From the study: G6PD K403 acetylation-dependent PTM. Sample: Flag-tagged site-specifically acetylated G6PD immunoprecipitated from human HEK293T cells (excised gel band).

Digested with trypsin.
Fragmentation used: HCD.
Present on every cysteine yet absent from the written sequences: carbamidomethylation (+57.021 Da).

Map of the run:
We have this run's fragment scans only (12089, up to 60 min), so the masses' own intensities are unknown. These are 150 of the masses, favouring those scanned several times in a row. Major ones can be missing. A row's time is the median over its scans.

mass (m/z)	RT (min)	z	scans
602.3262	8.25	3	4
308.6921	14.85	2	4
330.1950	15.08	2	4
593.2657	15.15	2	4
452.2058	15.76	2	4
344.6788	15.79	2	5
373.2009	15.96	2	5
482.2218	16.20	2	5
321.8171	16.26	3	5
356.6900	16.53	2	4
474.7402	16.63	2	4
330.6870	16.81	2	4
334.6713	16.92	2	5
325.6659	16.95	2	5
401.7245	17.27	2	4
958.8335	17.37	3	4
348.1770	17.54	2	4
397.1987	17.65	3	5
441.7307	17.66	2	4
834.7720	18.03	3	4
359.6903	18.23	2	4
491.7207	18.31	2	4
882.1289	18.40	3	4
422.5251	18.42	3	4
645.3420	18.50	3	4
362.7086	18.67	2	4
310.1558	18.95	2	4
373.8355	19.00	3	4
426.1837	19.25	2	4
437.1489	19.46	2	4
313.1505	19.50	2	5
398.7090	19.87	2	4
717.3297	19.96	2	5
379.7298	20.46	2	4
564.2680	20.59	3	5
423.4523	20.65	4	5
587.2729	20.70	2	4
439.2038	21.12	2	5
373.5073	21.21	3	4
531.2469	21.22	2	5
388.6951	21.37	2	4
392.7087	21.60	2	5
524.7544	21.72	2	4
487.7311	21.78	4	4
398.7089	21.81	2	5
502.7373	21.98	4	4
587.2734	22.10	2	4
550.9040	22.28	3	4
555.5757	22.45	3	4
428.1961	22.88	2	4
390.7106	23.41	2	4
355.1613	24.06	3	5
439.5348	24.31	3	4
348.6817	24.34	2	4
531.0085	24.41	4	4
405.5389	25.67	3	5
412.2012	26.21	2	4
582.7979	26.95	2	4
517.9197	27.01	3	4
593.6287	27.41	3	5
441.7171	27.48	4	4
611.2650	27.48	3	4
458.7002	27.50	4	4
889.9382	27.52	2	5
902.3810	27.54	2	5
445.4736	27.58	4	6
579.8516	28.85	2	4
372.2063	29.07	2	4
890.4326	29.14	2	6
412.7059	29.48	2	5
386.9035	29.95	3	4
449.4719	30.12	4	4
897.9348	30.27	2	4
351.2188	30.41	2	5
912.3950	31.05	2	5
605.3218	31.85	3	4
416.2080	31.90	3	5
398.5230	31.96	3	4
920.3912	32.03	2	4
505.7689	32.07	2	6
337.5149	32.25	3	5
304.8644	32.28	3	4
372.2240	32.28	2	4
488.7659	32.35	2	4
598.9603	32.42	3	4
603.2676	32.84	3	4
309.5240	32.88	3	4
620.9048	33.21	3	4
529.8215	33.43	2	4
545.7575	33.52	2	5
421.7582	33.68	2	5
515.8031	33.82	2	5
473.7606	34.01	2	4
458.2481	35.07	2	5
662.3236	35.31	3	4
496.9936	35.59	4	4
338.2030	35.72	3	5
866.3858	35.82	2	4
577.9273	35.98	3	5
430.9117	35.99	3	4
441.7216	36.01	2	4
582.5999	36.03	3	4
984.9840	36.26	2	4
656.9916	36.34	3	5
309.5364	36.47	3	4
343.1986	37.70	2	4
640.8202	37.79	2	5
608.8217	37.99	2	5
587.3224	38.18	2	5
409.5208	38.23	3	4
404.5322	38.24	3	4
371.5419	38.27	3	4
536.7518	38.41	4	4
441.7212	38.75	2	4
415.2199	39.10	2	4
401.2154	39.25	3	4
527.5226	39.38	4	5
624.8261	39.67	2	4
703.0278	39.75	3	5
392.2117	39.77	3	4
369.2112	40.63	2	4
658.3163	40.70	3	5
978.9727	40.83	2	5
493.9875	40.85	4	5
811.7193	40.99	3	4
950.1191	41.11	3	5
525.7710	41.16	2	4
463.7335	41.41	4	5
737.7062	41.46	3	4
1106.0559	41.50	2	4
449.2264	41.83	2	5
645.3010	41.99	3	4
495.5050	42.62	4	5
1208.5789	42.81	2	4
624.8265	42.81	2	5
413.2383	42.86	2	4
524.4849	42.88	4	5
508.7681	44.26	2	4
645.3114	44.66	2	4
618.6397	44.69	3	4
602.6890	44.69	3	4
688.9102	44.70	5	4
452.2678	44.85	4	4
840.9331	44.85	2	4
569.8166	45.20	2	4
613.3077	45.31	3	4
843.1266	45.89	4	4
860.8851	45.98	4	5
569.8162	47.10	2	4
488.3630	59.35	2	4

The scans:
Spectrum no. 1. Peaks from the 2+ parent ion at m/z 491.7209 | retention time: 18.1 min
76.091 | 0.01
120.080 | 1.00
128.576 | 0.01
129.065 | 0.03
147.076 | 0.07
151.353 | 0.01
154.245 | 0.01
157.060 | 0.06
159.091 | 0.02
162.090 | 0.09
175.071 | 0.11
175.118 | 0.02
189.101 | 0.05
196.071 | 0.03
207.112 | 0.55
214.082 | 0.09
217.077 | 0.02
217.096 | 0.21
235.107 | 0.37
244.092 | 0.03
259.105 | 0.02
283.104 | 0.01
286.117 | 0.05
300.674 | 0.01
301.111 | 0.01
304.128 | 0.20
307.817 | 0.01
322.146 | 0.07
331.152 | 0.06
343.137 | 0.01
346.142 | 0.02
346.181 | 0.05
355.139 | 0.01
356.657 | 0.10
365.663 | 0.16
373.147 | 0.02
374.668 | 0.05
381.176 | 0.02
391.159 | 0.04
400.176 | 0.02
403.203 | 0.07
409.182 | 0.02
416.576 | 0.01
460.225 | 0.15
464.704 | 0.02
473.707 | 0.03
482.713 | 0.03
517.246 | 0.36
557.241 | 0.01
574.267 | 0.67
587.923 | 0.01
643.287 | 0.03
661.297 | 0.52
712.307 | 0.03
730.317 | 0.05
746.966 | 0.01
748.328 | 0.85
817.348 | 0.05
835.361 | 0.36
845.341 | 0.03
Rank 1: FSSSGGGGGGGR
P(correct): 99%
Ion assignments: imm. F 120.080, y10 748.328, y8 574.267, a2 207.112, y9 661.297, b2 235.107, y11 835.361, y7 517.246, b2-18 217.096, b3-18 304.128, y10-18^2 365.663, y6 460.225, int. SS 175.071, y5 403.203, int. SS-28 147.076, y9-18^2 322.146, int. SS-18 157.060, y9^2 331.152, y10^2 374.668, y10-18 730.317, y4 346.181, y11-18 817.348, b4-18 391.159, y9-18 643.287, parent-18^2 482.713, y11-18^2 409.182, y1 175.118, int. SGGG 259.105, y8-17 557.241

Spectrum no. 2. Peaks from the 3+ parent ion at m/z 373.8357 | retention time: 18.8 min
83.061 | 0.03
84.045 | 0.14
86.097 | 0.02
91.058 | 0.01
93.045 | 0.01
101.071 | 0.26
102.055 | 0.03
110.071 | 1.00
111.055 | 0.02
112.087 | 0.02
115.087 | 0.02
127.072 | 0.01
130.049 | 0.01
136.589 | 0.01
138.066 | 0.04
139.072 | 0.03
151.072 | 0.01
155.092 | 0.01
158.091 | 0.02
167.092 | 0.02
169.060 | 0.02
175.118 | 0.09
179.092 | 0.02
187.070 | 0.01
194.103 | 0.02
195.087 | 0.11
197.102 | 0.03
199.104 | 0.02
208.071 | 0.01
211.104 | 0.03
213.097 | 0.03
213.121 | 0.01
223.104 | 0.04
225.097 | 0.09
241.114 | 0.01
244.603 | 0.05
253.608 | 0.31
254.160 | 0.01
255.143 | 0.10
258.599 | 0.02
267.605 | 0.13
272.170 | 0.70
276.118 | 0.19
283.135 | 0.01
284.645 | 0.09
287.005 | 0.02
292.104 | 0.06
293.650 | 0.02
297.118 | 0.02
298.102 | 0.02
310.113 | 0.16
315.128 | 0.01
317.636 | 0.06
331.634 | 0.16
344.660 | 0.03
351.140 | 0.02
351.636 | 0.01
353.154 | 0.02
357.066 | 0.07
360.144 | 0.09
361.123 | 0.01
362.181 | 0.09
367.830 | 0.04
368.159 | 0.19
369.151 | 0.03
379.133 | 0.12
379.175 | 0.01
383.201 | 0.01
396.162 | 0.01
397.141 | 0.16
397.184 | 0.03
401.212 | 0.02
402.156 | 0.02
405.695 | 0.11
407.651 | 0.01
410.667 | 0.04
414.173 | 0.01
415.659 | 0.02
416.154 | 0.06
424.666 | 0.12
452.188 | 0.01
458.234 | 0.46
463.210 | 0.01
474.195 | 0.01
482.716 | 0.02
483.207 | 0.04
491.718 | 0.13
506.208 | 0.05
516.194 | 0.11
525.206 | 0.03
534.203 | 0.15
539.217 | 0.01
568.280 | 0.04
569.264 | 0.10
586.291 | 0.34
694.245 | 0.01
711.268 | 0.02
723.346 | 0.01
Rank 1: HGN(+0.98)SHQGEPR
P(correct): 99%
Ion assignments: imm. H 110.071, y2 272.170, y4 458.234, y5 586.291, imm. Q 101.071, parent-17^3 368.159, b4 397.141, b3 310.113, b6^2 331.634, b5 534.203, imm. E-18 84.045, y9^2 491.718, b5^2 267.605, b4-18 379.133, b8^2 424.666, y7^2 405.695, b2 195.087, b5-18 516.194, y5-17 569.264, y2-17 255.143, y1 175.118, int. SH 225.097, y5-18^2 284.645, b7^2 360.144, y6^2 362.181, b8-17^2 416.154, b3-18 292.104, a5 506.208, y5-18 568.280, parent-18^3 367.830, y9-17^2 483.207, y7-17^2 397.184, a4 369.151, imm. E 102.055, int. SH-28 197.102, b5-18^2 258.599, b8-18^2 415.659, y9-18^2 482.716, int. GE-18 169.060, imm. R-17 112.087, a2 167.092, int. SHQ 353.154, y3 401.212, y1-17 158.091, b7-18^2 351.140, y5^2 293.650, int. QGE-18 297.118, int. HQGE 452.188, y3-18 383.201, int. QGE 315.128, int. GE 187.070, y8^2 463.210, y2-18 254.160, b7-17^2 351.636, y6 723.346, y2^2 136.589

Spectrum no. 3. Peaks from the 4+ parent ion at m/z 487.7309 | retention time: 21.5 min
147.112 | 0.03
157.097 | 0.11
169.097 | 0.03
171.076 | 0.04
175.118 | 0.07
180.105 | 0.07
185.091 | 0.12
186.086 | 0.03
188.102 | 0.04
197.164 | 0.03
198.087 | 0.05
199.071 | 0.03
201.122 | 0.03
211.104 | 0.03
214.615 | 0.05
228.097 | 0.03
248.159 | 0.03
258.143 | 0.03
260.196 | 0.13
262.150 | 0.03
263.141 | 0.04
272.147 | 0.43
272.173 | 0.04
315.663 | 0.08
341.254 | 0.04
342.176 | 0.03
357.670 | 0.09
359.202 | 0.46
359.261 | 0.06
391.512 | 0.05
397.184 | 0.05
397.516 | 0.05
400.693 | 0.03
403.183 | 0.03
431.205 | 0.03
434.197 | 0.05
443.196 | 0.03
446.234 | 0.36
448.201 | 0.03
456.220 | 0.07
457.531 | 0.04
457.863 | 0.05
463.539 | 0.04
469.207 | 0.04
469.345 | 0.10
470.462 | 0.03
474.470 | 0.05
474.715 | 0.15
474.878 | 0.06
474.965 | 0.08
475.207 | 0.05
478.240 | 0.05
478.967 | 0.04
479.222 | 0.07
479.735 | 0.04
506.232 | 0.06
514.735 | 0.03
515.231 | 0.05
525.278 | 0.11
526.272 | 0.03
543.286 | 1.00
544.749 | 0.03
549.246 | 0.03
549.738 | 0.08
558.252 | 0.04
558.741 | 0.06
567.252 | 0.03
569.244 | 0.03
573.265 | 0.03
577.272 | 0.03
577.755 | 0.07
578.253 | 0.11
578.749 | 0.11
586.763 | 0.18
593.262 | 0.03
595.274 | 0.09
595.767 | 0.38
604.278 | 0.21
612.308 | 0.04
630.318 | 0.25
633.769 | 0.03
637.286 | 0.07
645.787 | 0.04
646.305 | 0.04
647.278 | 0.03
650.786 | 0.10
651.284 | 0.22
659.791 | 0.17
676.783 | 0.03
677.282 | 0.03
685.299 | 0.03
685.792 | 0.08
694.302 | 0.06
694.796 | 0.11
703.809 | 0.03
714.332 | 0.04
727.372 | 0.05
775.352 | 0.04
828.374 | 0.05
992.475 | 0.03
Rank 1: QSLGHGQHGSGSGQSPSPSR
P(correct): 90%
Ion assignments: y5 543.286, y3 359.202, y5^2 272.147, b13^2 595.767, y4 446.234, y6 630.318, b14-17^2 651.284, b13-18^2 586.763, b14^2 659.791, int. SP 185.091, b15-17^2 694.796, int. SP-28 157.097, y5-18 525.278, b14-18^2 650.786, y6^2 315.663, y3^2 180.105, y1 175.118, b15-18^2 694.302, b5-17 506.232, b12-17^2 558.741, b11-17^2 515.231, b13^3 397.516, b2-18 198.087, y4-18^2 214.615, b8-17 828.374, y5-18^2 263.141, b15^3 469.207, y6-18 612.308, b12-18^2 558.252, a2 188.102, b2-17 199.071, b12^2 567.252, int. GQ 186.086, y3-17 342.176, y2 262.150, int. SLG 258.143, int. SL 201.122, b11-18^2 514.735, b9-17^2 443.196

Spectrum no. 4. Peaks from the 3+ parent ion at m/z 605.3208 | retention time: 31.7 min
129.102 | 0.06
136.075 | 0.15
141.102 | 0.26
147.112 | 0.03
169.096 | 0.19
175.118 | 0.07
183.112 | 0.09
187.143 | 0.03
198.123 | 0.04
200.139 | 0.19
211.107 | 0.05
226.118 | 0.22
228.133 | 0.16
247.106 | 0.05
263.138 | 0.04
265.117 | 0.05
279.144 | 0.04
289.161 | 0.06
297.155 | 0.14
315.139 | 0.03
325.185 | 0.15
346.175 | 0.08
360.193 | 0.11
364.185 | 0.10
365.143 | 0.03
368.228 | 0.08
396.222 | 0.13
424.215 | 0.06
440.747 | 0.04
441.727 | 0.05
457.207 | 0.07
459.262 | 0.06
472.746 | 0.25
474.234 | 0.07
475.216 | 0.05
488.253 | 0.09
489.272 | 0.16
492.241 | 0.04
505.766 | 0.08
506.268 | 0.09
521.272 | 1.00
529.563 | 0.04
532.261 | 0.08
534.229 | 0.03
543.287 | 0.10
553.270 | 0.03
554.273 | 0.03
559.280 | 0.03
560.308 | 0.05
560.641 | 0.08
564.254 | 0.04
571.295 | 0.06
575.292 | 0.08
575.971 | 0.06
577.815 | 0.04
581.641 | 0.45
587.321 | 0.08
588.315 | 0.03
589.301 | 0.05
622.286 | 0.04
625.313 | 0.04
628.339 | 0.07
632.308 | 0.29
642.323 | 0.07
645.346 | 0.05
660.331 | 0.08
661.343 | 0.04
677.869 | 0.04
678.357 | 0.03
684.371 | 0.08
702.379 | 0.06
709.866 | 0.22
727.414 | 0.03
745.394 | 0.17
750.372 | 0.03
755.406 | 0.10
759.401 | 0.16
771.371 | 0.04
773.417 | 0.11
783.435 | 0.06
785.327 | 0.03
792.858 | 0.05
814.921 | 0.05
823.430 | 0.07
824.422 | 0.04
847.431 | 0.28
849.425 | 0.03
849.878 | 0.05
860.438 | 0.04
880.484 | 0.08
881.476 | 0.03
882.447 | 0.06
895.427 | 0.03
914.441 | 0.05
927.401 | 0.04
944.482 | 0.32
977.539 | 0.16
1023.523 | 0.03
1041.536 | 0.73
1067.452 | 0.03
Rank 1: APQVYTIPPPKEQM(+15.99)AK
P(correct): 99%
Ion assignments: y9^2 521.272, y9 1041.536, y15^3 581.641, y8 944.482, y7 847.431, a2 141.102, y8^2 472.746, y12^2 709.866, int. PQ 226.118, b2 169.096, y2-18 200.139, y9-64^2 489.272, int. QV 228.133, y9-64 977.539, y13^2 759.401, int. PQV 325.185, imm. Y 136.075, b3 297.155, b4 396.222, b7 773.417, b7-18 755.406, int. VYT 364.185, b6 660.331, int. VYT-18 346.175, y8-64 880.484, a4 368.228, b6-18 642.323, y14^2 823.430, y11^2 628.339, y1-18 129.102, y7-64 783.435, y7^2 424.215, int. PQVYTI 702.379, y14-17^2 814.921, int. YT 265.117, int. YT-18 247.106, int. QVYT 492.241, b3-18 279.144, y12-64^2 677.869, int. VY 263.138, y5 622.286, y10^2 577.815, int. PQ-28 198.123, y8-64^2 440.747, b5 559.280, y1 147.112, y6 750.372, y9-18 1023.523

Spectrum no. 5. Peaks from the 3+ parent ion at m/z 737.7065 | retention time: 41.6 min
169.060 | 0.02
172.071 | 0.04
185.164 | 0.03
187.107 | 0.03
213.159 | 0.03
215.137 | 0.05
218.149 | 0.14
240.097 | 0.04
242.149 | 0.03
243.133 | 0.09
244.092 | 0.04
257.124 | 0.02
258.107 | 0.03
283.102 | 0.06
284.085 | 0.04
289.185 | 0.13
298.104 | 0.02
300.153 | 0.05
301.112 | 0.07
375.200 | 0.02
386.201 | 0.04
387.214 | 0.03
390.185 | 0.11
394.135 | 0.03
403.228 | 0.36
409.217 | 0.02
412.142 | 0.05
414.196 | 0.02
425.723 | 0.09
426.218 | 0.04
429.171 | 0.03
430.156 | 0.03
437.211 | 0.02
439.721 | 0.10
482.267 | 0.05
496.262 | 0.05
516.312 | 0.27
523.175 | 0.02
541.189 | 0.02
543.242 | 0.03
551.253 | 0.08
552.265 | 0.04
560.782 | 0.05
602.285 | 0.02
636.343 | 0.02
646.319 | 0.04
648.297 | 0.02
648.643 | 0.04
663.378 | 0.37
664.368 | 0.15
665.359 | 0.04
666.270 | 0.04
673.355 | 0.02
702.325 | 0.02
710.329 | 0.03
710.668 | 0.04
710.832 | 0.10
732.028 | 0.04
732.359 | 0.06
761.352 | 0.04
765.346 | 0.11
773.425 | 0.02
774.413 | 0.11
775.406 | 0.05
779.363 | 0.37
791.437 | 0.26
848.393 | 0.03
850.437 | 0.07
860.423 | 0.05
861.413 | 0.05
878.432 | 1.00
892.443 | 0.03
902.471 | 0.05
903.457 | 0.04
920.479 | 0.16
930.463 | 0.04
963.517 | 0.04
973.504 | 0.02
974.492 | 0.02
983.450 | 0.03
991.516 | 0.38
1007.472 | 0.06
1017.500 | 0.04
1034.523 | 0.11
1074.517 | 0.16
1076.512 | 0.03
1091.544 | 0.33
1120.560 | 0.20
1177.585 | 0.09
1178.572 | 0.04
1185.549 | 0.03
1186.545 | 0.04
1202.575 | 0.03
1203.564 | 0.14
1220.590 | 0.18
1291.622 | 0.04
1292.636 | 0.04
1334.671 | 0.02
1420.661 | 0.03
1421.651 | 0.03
Rank 1: LGEHNIDVLEGNEQFINAAK
P(correct): 99%
Ion assignments: b8 878.432, b9 991.516, b7 779.363, y6 663.378, y4 403.228, y10 1091.544, y5 516.312, y7 791.437, b10 1120.560, y11 1220.590, y10-17 1074.517, y8 920.479, y2 218.149, y11-17 1203.564, y3 289.185, b7^2 390.185, y9 1034.523, y7-17 774.413, b8^2 439.721, b13^2 710.832, int. LE 243.133, b11 1177.585, b5 551.253, a8 850.437, int. EGN 301.112, parent-17^3 isotope 732.359, int. EGN-18 283.102, b8-17 861.413, b10^2 560.782, b9^2 496.262, int. LE-28 215.137, b8-18 860.423, b3 300.153, y8-18 902.471, y4-17 386.201, y8-17 903.457, int. GN 172.071, b7-18 761.352, b12^2 646.319, b10-17^2 552.265, int. NE 244.092, a9 963.517, parent-17^3 732.028, y9-17 1017.500, int. EQ-18 240.097, b12 isotope 1292.636, b12 1291.622, int. EGNE 430.156, y11-18 1202.575, int. VL 213.159, b15^2 848.393, int. EQ 258.107, int. GNEQ 429.171, b13 1420.661, int. VL-28 185.164, b4 437.211, int. LEGN 414.196, b9-18 973.504, int. NAA 257.124, y11-17^2 602.285, a4 409.217, int. FIN 375.200, b9-17 974.492, b13-17^2 702.325

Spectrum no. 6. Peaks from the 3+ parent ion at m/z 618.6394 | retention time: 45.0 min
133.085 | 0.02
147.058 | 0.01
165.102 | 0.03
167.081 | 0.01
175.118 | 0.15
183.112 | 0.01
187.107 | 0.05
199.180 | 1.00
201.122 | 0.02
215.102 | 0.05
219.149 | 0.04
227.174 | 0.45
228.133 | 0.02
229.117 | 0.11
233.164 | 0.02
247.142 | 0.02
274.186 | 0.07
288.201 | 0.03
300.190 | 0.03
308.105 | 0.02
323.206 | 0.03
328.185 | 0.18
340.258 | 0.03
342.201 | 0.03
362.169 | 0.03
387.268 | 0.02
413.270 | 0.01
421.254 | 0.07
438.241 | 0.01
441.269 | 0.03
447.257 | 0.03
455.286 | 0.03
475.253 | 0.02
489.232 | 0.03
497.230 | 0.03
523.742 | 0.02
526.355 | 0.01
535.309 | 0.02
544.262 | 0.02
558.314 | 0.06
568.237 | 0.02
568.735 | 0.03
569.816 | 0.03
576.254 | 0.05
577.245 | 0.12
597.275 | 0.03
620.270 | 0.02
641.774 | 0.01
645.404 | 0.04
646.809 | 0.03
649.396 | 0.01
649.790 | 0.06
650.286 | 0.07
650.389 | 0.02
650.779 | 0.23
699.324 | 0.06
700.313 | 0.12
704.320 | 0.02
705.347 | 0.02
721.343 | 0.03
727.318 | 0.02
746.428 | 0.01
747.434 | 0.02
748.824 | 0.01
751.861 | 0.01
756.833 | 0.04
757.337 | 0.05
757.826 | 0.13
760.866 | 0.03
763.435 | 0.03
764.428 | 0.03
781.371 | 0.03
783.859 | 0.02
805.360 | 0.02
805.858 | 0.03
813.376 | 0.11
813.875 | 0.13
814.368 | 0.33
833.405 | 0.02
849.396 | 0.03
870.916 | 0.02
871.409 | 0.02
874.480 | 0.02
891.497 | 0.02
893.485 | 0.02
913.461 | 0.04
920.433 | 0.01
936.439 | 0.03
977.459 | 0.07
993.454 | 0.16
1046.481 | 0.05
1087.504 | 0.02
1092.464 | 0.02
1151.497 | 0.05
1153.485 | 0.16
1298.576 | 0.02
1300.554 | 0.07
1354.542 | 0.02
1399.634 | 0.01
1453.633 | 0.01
Rank 1: LILDVFCGSQM(+31.99)HFVR
P(correct): 90%
Ion assignments: a2 199.180, b2 227.174, y13^2 814.368, y10^2 650.779, int. LDV 328.185, y8 993.454, y9 1153.485, y1 175.118, y12^2 757.826, y9^2 577.245, y11^2 700.313, int. LD 229.117, y3 421.254, y10 1300.554, y2 274.186, y4 558.314, int. DV-28 187.107, int. DV 215.102, int. VF-28 219.149, b4 455.286, int. ILDV 441.269, y8^2 497.230, y7 936.439, y5 721.343, b3 340.258, int. DVF 362.169, int. ILD 342.201, y6 849.396, y9-17^2 568.735, y13-17^2 805.858, int. LDVF 475.253, int. FC 308.105, y5-17 704.320, int. LD-28 201.122, y9-18^2 568.237, y14^2 870.916, int. VF 247.142, y13-18^2 805.360, y12-18^2 748.824, y10-18^2 641.774

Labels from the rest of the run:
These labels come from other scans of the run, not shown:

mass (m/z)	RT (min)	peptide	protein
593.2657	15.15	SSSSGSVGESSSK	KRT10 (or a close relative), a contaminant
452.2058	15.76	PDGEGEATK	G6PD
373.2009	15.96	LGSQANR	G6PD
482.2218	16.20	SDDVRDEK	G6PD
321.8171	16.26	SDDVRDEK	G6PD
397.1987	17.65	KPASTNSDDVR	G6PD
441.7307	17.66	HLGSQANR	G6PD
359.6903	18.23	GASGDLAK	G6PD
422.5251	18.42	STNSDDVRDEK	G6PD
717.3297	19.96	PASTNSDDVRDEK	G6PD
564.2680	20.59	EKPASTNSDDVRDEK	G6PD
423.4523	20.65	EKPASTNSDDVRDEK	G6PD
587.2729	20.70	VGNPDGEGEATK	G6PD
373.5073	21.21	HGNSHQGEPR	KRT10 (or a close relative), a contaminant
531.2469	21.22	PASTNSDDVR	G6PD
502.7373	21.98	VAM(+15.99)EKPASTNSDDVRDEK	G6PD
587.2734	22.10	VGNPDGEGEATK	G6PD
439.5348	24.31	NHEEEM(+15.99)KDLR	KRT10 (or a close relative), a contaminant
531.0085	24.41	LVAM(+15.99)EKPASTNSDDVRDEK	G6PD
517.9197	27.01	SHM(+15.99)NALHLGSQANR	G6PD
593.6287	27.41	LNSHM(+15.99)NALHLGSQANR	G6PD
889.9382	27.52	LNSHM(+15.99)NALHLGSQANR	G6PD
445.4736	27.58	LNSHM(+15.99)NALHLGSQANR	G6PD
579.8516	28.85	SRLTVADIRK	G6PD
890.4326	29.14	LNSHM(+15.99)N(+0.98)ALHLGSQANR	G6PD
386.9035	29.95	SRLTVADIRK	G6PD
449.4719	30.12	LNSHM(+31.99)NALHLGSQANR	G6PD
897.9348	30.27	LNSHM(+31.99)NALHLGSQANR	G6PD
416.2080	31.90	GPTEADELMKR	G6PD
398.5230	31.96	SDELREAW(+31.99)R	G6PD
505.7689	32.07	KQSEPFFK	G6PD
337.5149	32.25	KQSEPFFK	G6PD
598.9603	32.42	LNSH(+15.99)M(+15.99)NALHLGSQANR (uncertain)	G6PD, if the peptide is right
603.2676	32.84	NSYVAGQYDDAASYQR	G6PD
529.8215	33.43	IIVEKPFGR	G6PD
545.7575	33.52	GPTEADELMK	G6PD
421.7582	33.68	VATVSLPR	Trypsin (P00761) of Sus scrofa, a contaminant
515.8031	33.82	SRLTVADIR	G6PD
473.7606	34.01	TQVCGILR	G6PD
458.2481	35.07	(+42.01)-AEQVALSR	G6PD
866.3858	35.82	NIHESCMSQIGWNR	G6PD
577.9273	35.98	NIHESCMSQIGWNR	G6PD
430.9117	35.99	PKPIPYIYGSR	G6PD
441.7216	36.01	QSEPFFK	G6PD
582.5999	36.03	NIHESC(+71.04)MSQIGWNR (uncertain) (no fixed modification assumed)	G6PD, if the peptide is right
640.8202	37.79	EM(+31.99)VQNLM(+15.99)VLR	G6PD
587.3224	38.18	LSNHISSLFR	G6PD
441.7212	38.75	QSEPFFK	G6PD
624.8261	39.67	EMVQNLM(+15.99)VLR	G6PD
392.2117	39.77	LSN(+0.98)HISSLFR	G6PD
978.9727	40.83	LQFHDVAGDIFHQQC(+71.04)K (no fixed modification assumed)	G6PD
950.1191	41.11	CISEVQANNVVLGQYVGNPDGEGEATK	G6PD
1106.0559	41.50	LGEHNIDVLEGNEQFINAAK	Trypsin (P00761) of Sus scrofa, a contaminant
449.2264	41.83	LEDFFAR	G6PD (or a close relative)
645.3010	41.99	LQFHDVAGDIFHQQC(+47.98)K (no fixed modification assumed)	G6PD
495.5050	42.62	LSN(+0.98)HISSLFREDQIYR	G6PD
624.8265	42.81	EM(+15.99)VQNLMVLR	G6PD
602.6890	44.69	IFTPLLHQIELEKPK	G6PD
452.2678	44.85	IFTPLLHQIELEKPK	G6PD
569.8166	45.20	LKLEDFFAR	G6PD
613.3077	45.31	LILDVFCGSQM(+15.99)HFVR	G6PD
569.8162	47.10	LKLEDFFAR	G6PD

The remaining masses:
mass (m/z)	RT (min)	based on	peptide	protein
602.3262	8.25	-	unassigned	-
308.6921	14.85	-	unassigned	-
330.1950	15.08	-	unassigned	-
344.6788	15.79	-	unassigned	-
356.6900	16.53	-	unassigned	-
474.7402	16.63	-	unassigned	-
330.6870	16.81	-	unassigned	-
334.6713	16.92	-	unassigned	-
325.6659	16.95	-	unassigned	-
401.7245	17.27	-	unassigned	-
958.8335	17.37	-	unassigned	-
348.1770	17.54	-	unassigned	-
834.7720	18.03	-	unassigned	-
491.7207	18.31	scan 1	FSSSGGGGGGGR	KRT9 (or a close relative), a contaminant
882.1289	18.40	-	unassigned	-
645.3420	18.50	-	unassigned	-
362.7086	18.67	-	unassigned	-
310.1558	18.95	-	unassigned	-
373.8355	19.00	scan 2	HGN(+0.98)SHQGEPR	KRT10 (or a close relative), a contaminant
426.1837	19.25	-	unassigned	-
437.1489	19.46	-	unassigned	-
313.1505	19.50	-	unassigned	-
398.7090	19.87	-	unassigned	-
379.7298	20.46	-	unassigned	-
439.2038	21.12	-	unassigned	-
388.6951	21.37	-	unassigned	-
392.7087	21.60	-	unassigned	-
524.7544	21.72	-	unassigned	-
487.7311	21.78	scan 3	QSLGHGQHGSGSGQSPSPSR	HRNR, a contaminant
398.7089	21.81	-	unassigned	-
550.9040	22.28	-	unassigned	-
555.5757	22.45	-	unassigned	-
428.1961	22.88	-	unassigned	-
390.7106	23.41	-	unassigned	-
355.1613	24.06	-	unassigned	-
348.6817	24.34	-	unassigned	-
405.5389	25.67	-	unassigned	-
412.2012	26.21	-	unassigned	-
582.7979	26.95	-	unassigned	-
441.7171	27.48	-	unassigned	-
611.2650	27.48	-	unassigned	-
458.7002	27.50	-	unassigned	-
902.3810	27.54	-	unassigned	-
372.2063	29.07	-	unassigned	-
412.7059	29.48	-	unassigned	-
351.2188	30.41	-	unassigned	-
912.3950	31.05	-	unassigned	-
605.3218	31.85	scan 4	APQVYTIPPPKEQM(+15.99)AK	-
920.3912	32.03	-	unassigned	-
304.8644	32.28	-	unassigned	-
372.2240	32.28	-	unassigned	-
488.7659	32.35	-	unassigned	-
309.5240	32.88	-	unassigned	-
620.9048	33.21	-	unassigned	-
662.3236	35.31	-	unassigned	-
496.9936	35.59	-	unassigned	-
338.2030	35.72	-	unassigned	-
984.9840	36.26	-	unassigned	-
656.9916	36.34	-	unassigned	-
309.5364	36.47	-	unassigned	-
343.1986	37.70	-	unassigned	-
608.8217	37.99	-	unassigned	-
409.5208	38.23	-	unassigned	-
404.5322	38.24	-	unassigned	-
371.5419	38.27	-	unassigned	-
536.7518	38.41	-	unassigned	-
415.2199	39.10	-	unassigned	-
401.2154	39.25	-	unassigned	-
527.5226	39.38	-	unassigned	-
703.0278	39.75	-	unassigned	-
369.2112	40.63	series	probably a PEG-type polymer or detergent, in a series 44.026 Da apart in neutral mass	-
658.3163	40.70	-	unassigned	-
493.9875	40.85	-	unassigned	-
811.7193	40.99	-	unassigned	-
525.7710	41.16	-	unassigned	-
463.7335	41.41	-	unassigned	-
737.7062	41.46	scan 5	LGEHNIDVLEGNEQFINAAK	Trypsin (P00761) of Sus scrofa, a contaminant
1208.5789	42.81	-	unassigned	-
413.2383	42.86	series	probably a PEG-type polymer or detergent, in a series 44.026 Da apart in neutral mass	-
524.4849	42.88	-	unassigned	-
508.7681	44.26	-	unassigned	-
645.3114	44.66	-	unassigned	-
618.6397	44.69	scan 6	LILDVFCGSQM(+31.99)HFVR	G6PD
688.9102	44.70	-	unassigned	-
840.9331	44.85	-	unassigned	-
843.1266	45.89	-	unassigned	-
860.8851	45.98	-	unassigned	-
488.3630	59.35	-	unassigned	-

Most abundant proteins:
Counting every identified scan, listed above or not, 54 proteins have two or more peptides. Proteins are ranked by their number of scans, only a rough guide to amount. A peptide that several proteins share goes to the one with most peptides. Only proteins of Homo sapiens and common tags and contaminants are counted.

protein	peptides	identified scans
Glucose-6-phosphate 1-dehydrogenase (G6PD, P11413)	234	1511
Keratin, type I cytoskeletal 10 (KRT10, P13645), a common contaminant	39	131
Keratin, type II cytoskeletal 1 (KRT1, P04264), a common contaminant	64	129
Trypsin (P00761, Sus scrofa), a common contaminant	25	71
Keratin, type I cytoskeletal 9 (KRT9, P35527), a common contaminant	26	59
Keratin, type II cytoskeletal 2 epidermal (KRT2, P35908), a common contaminant	35	57
Albumin (ALB, P02769, Bos taurus), a common contaminant	33	45
Keratin, type II cytoskeletal 5 (KRT5, P13647), a common contaminant	22	29
Hornerin (HRNR, Q86YZ3), a common contaminant	17	28
Tyrosine-protein kinase Fyn (FYN, P06241)	18	26
Keratin, type I cytoskeletal 14 (KRT14, P02533), a common contaminant	20	24
Keratin, type II cytoskeletal 1b (KRT77, Q7Z794), a common contaminant	17	20
Non-POU domain-containing octamer-binding protein (NONO, Q15233)	15	19
T-complex protein 1 subunit eta (CCT7, Q99832)	16	17
T-complex protein 1 subunit theta (CCT8, P50990)	13	15
Alpha-S2-casein (CSN1S2, P02663, Bos taurus), a common contaminant	9	15
Pyruvate kinase PKM (PKM, P14618)	9	13
Beta-lactoglobulin (LGB, P02754, Bos taurus), a common contaminant	11	12
Kappa-casein (CSN3, P02668, Bos taurus), a common contaminant	5	12
Desmoplakin (DSP, P15924)	11	11
60 kDa heat shock protein, mitochondrial (HSPD1, P10809)	11	11
Alpha-S1-casein (CSN1S1, P02662, Bos taurus), a common contaminant	5	11
T-complex protein 1 subunit zeta (CCT6A, P40227)	10	10
T-complex protein 1 subunit alpha (TCP1, P17987)	9	9
T-complex protein 1 subunit delta (CCT4, P50991)	9	9
Filaggrin-2 (FLG2, Q5D862), a common contaminant	8	8
Albumin (ALB, P02768)	7	7
Desmoglein-1 (DSG1, Q02413), a common contaminant	7	7
Keratin, type II cytoskeletal 78 (KRT78, Q8N1N4), a common contaminant	6	6
T-complex protein 1 subunit beta (CCT2, P78371)	6	6
U4/U6 small nuclear ribonucleoprotein Prp31 (PRPF31, Q8WWY3)	5	6
Protein-glutamine gamma-glutamyltransferase E (TGM3, Q08188)	5	5
Keratinocyte proline-rich protein (KPRP, Q5T749), a common contaminant	5	5
Junction plakoglobin (JUP, P14923)	4	4
Ubiquitin-ribosomal protein eL40 fusion protein (UBA52, P62987) (or a close relative)	4	4
Bleomycin hydrolase (BLMH, Q13867)	4	4
Dermcidin (DCD, P81605), a common contaminant	4	4
SERPINE1 mRNA-binding protein 1 (SERBP1, Q8NC51)	3	4
Protein phosphatase 1B (PPM1B, O75688)	3	3
Serine/threonine-protein kinase 38-like (STK38L, Q9Y2H1)	3	3
Apolipoprotein D (APOD, P05090)	3	3
Arginase-1 (ARG1, P05089)	3	3
Filaggrin (FLG, P20930), a common contaminant	3	3
Polypyrimidine tract-binding protein 1 (PTBP1, P26599)	3	3
Serpin B12 (SERPINB12, Q96P63)	3	3
Keratin, type I cytoskeletal 17 (KRT17, Q04695), a common contaminant	2	3
Actin, cytoplasmic 2 (ACTG1, P63261) (or a close relative)	2	2
Keratin, type II cytoskeletal 6A (KRT6A, P02538), a common contaminant	2	2
Lysozyme C (LYZ, P61626)	2	2
Immunoglobulin heavy constant alpha 1 (IGHA1, P01876) (or a close relative)	2	2
Cornifin-A (SPRR1A, P35321) (or a close relative)	2	2
Stress-induced-phosphoprotein 1 (STIP1, P31948)	2	2
Cystatin-A (CSTA, P01040)	2	2
Inosine-5'-monophosphate dehydrogenase 2 (IMPDH2, P12268)	2	2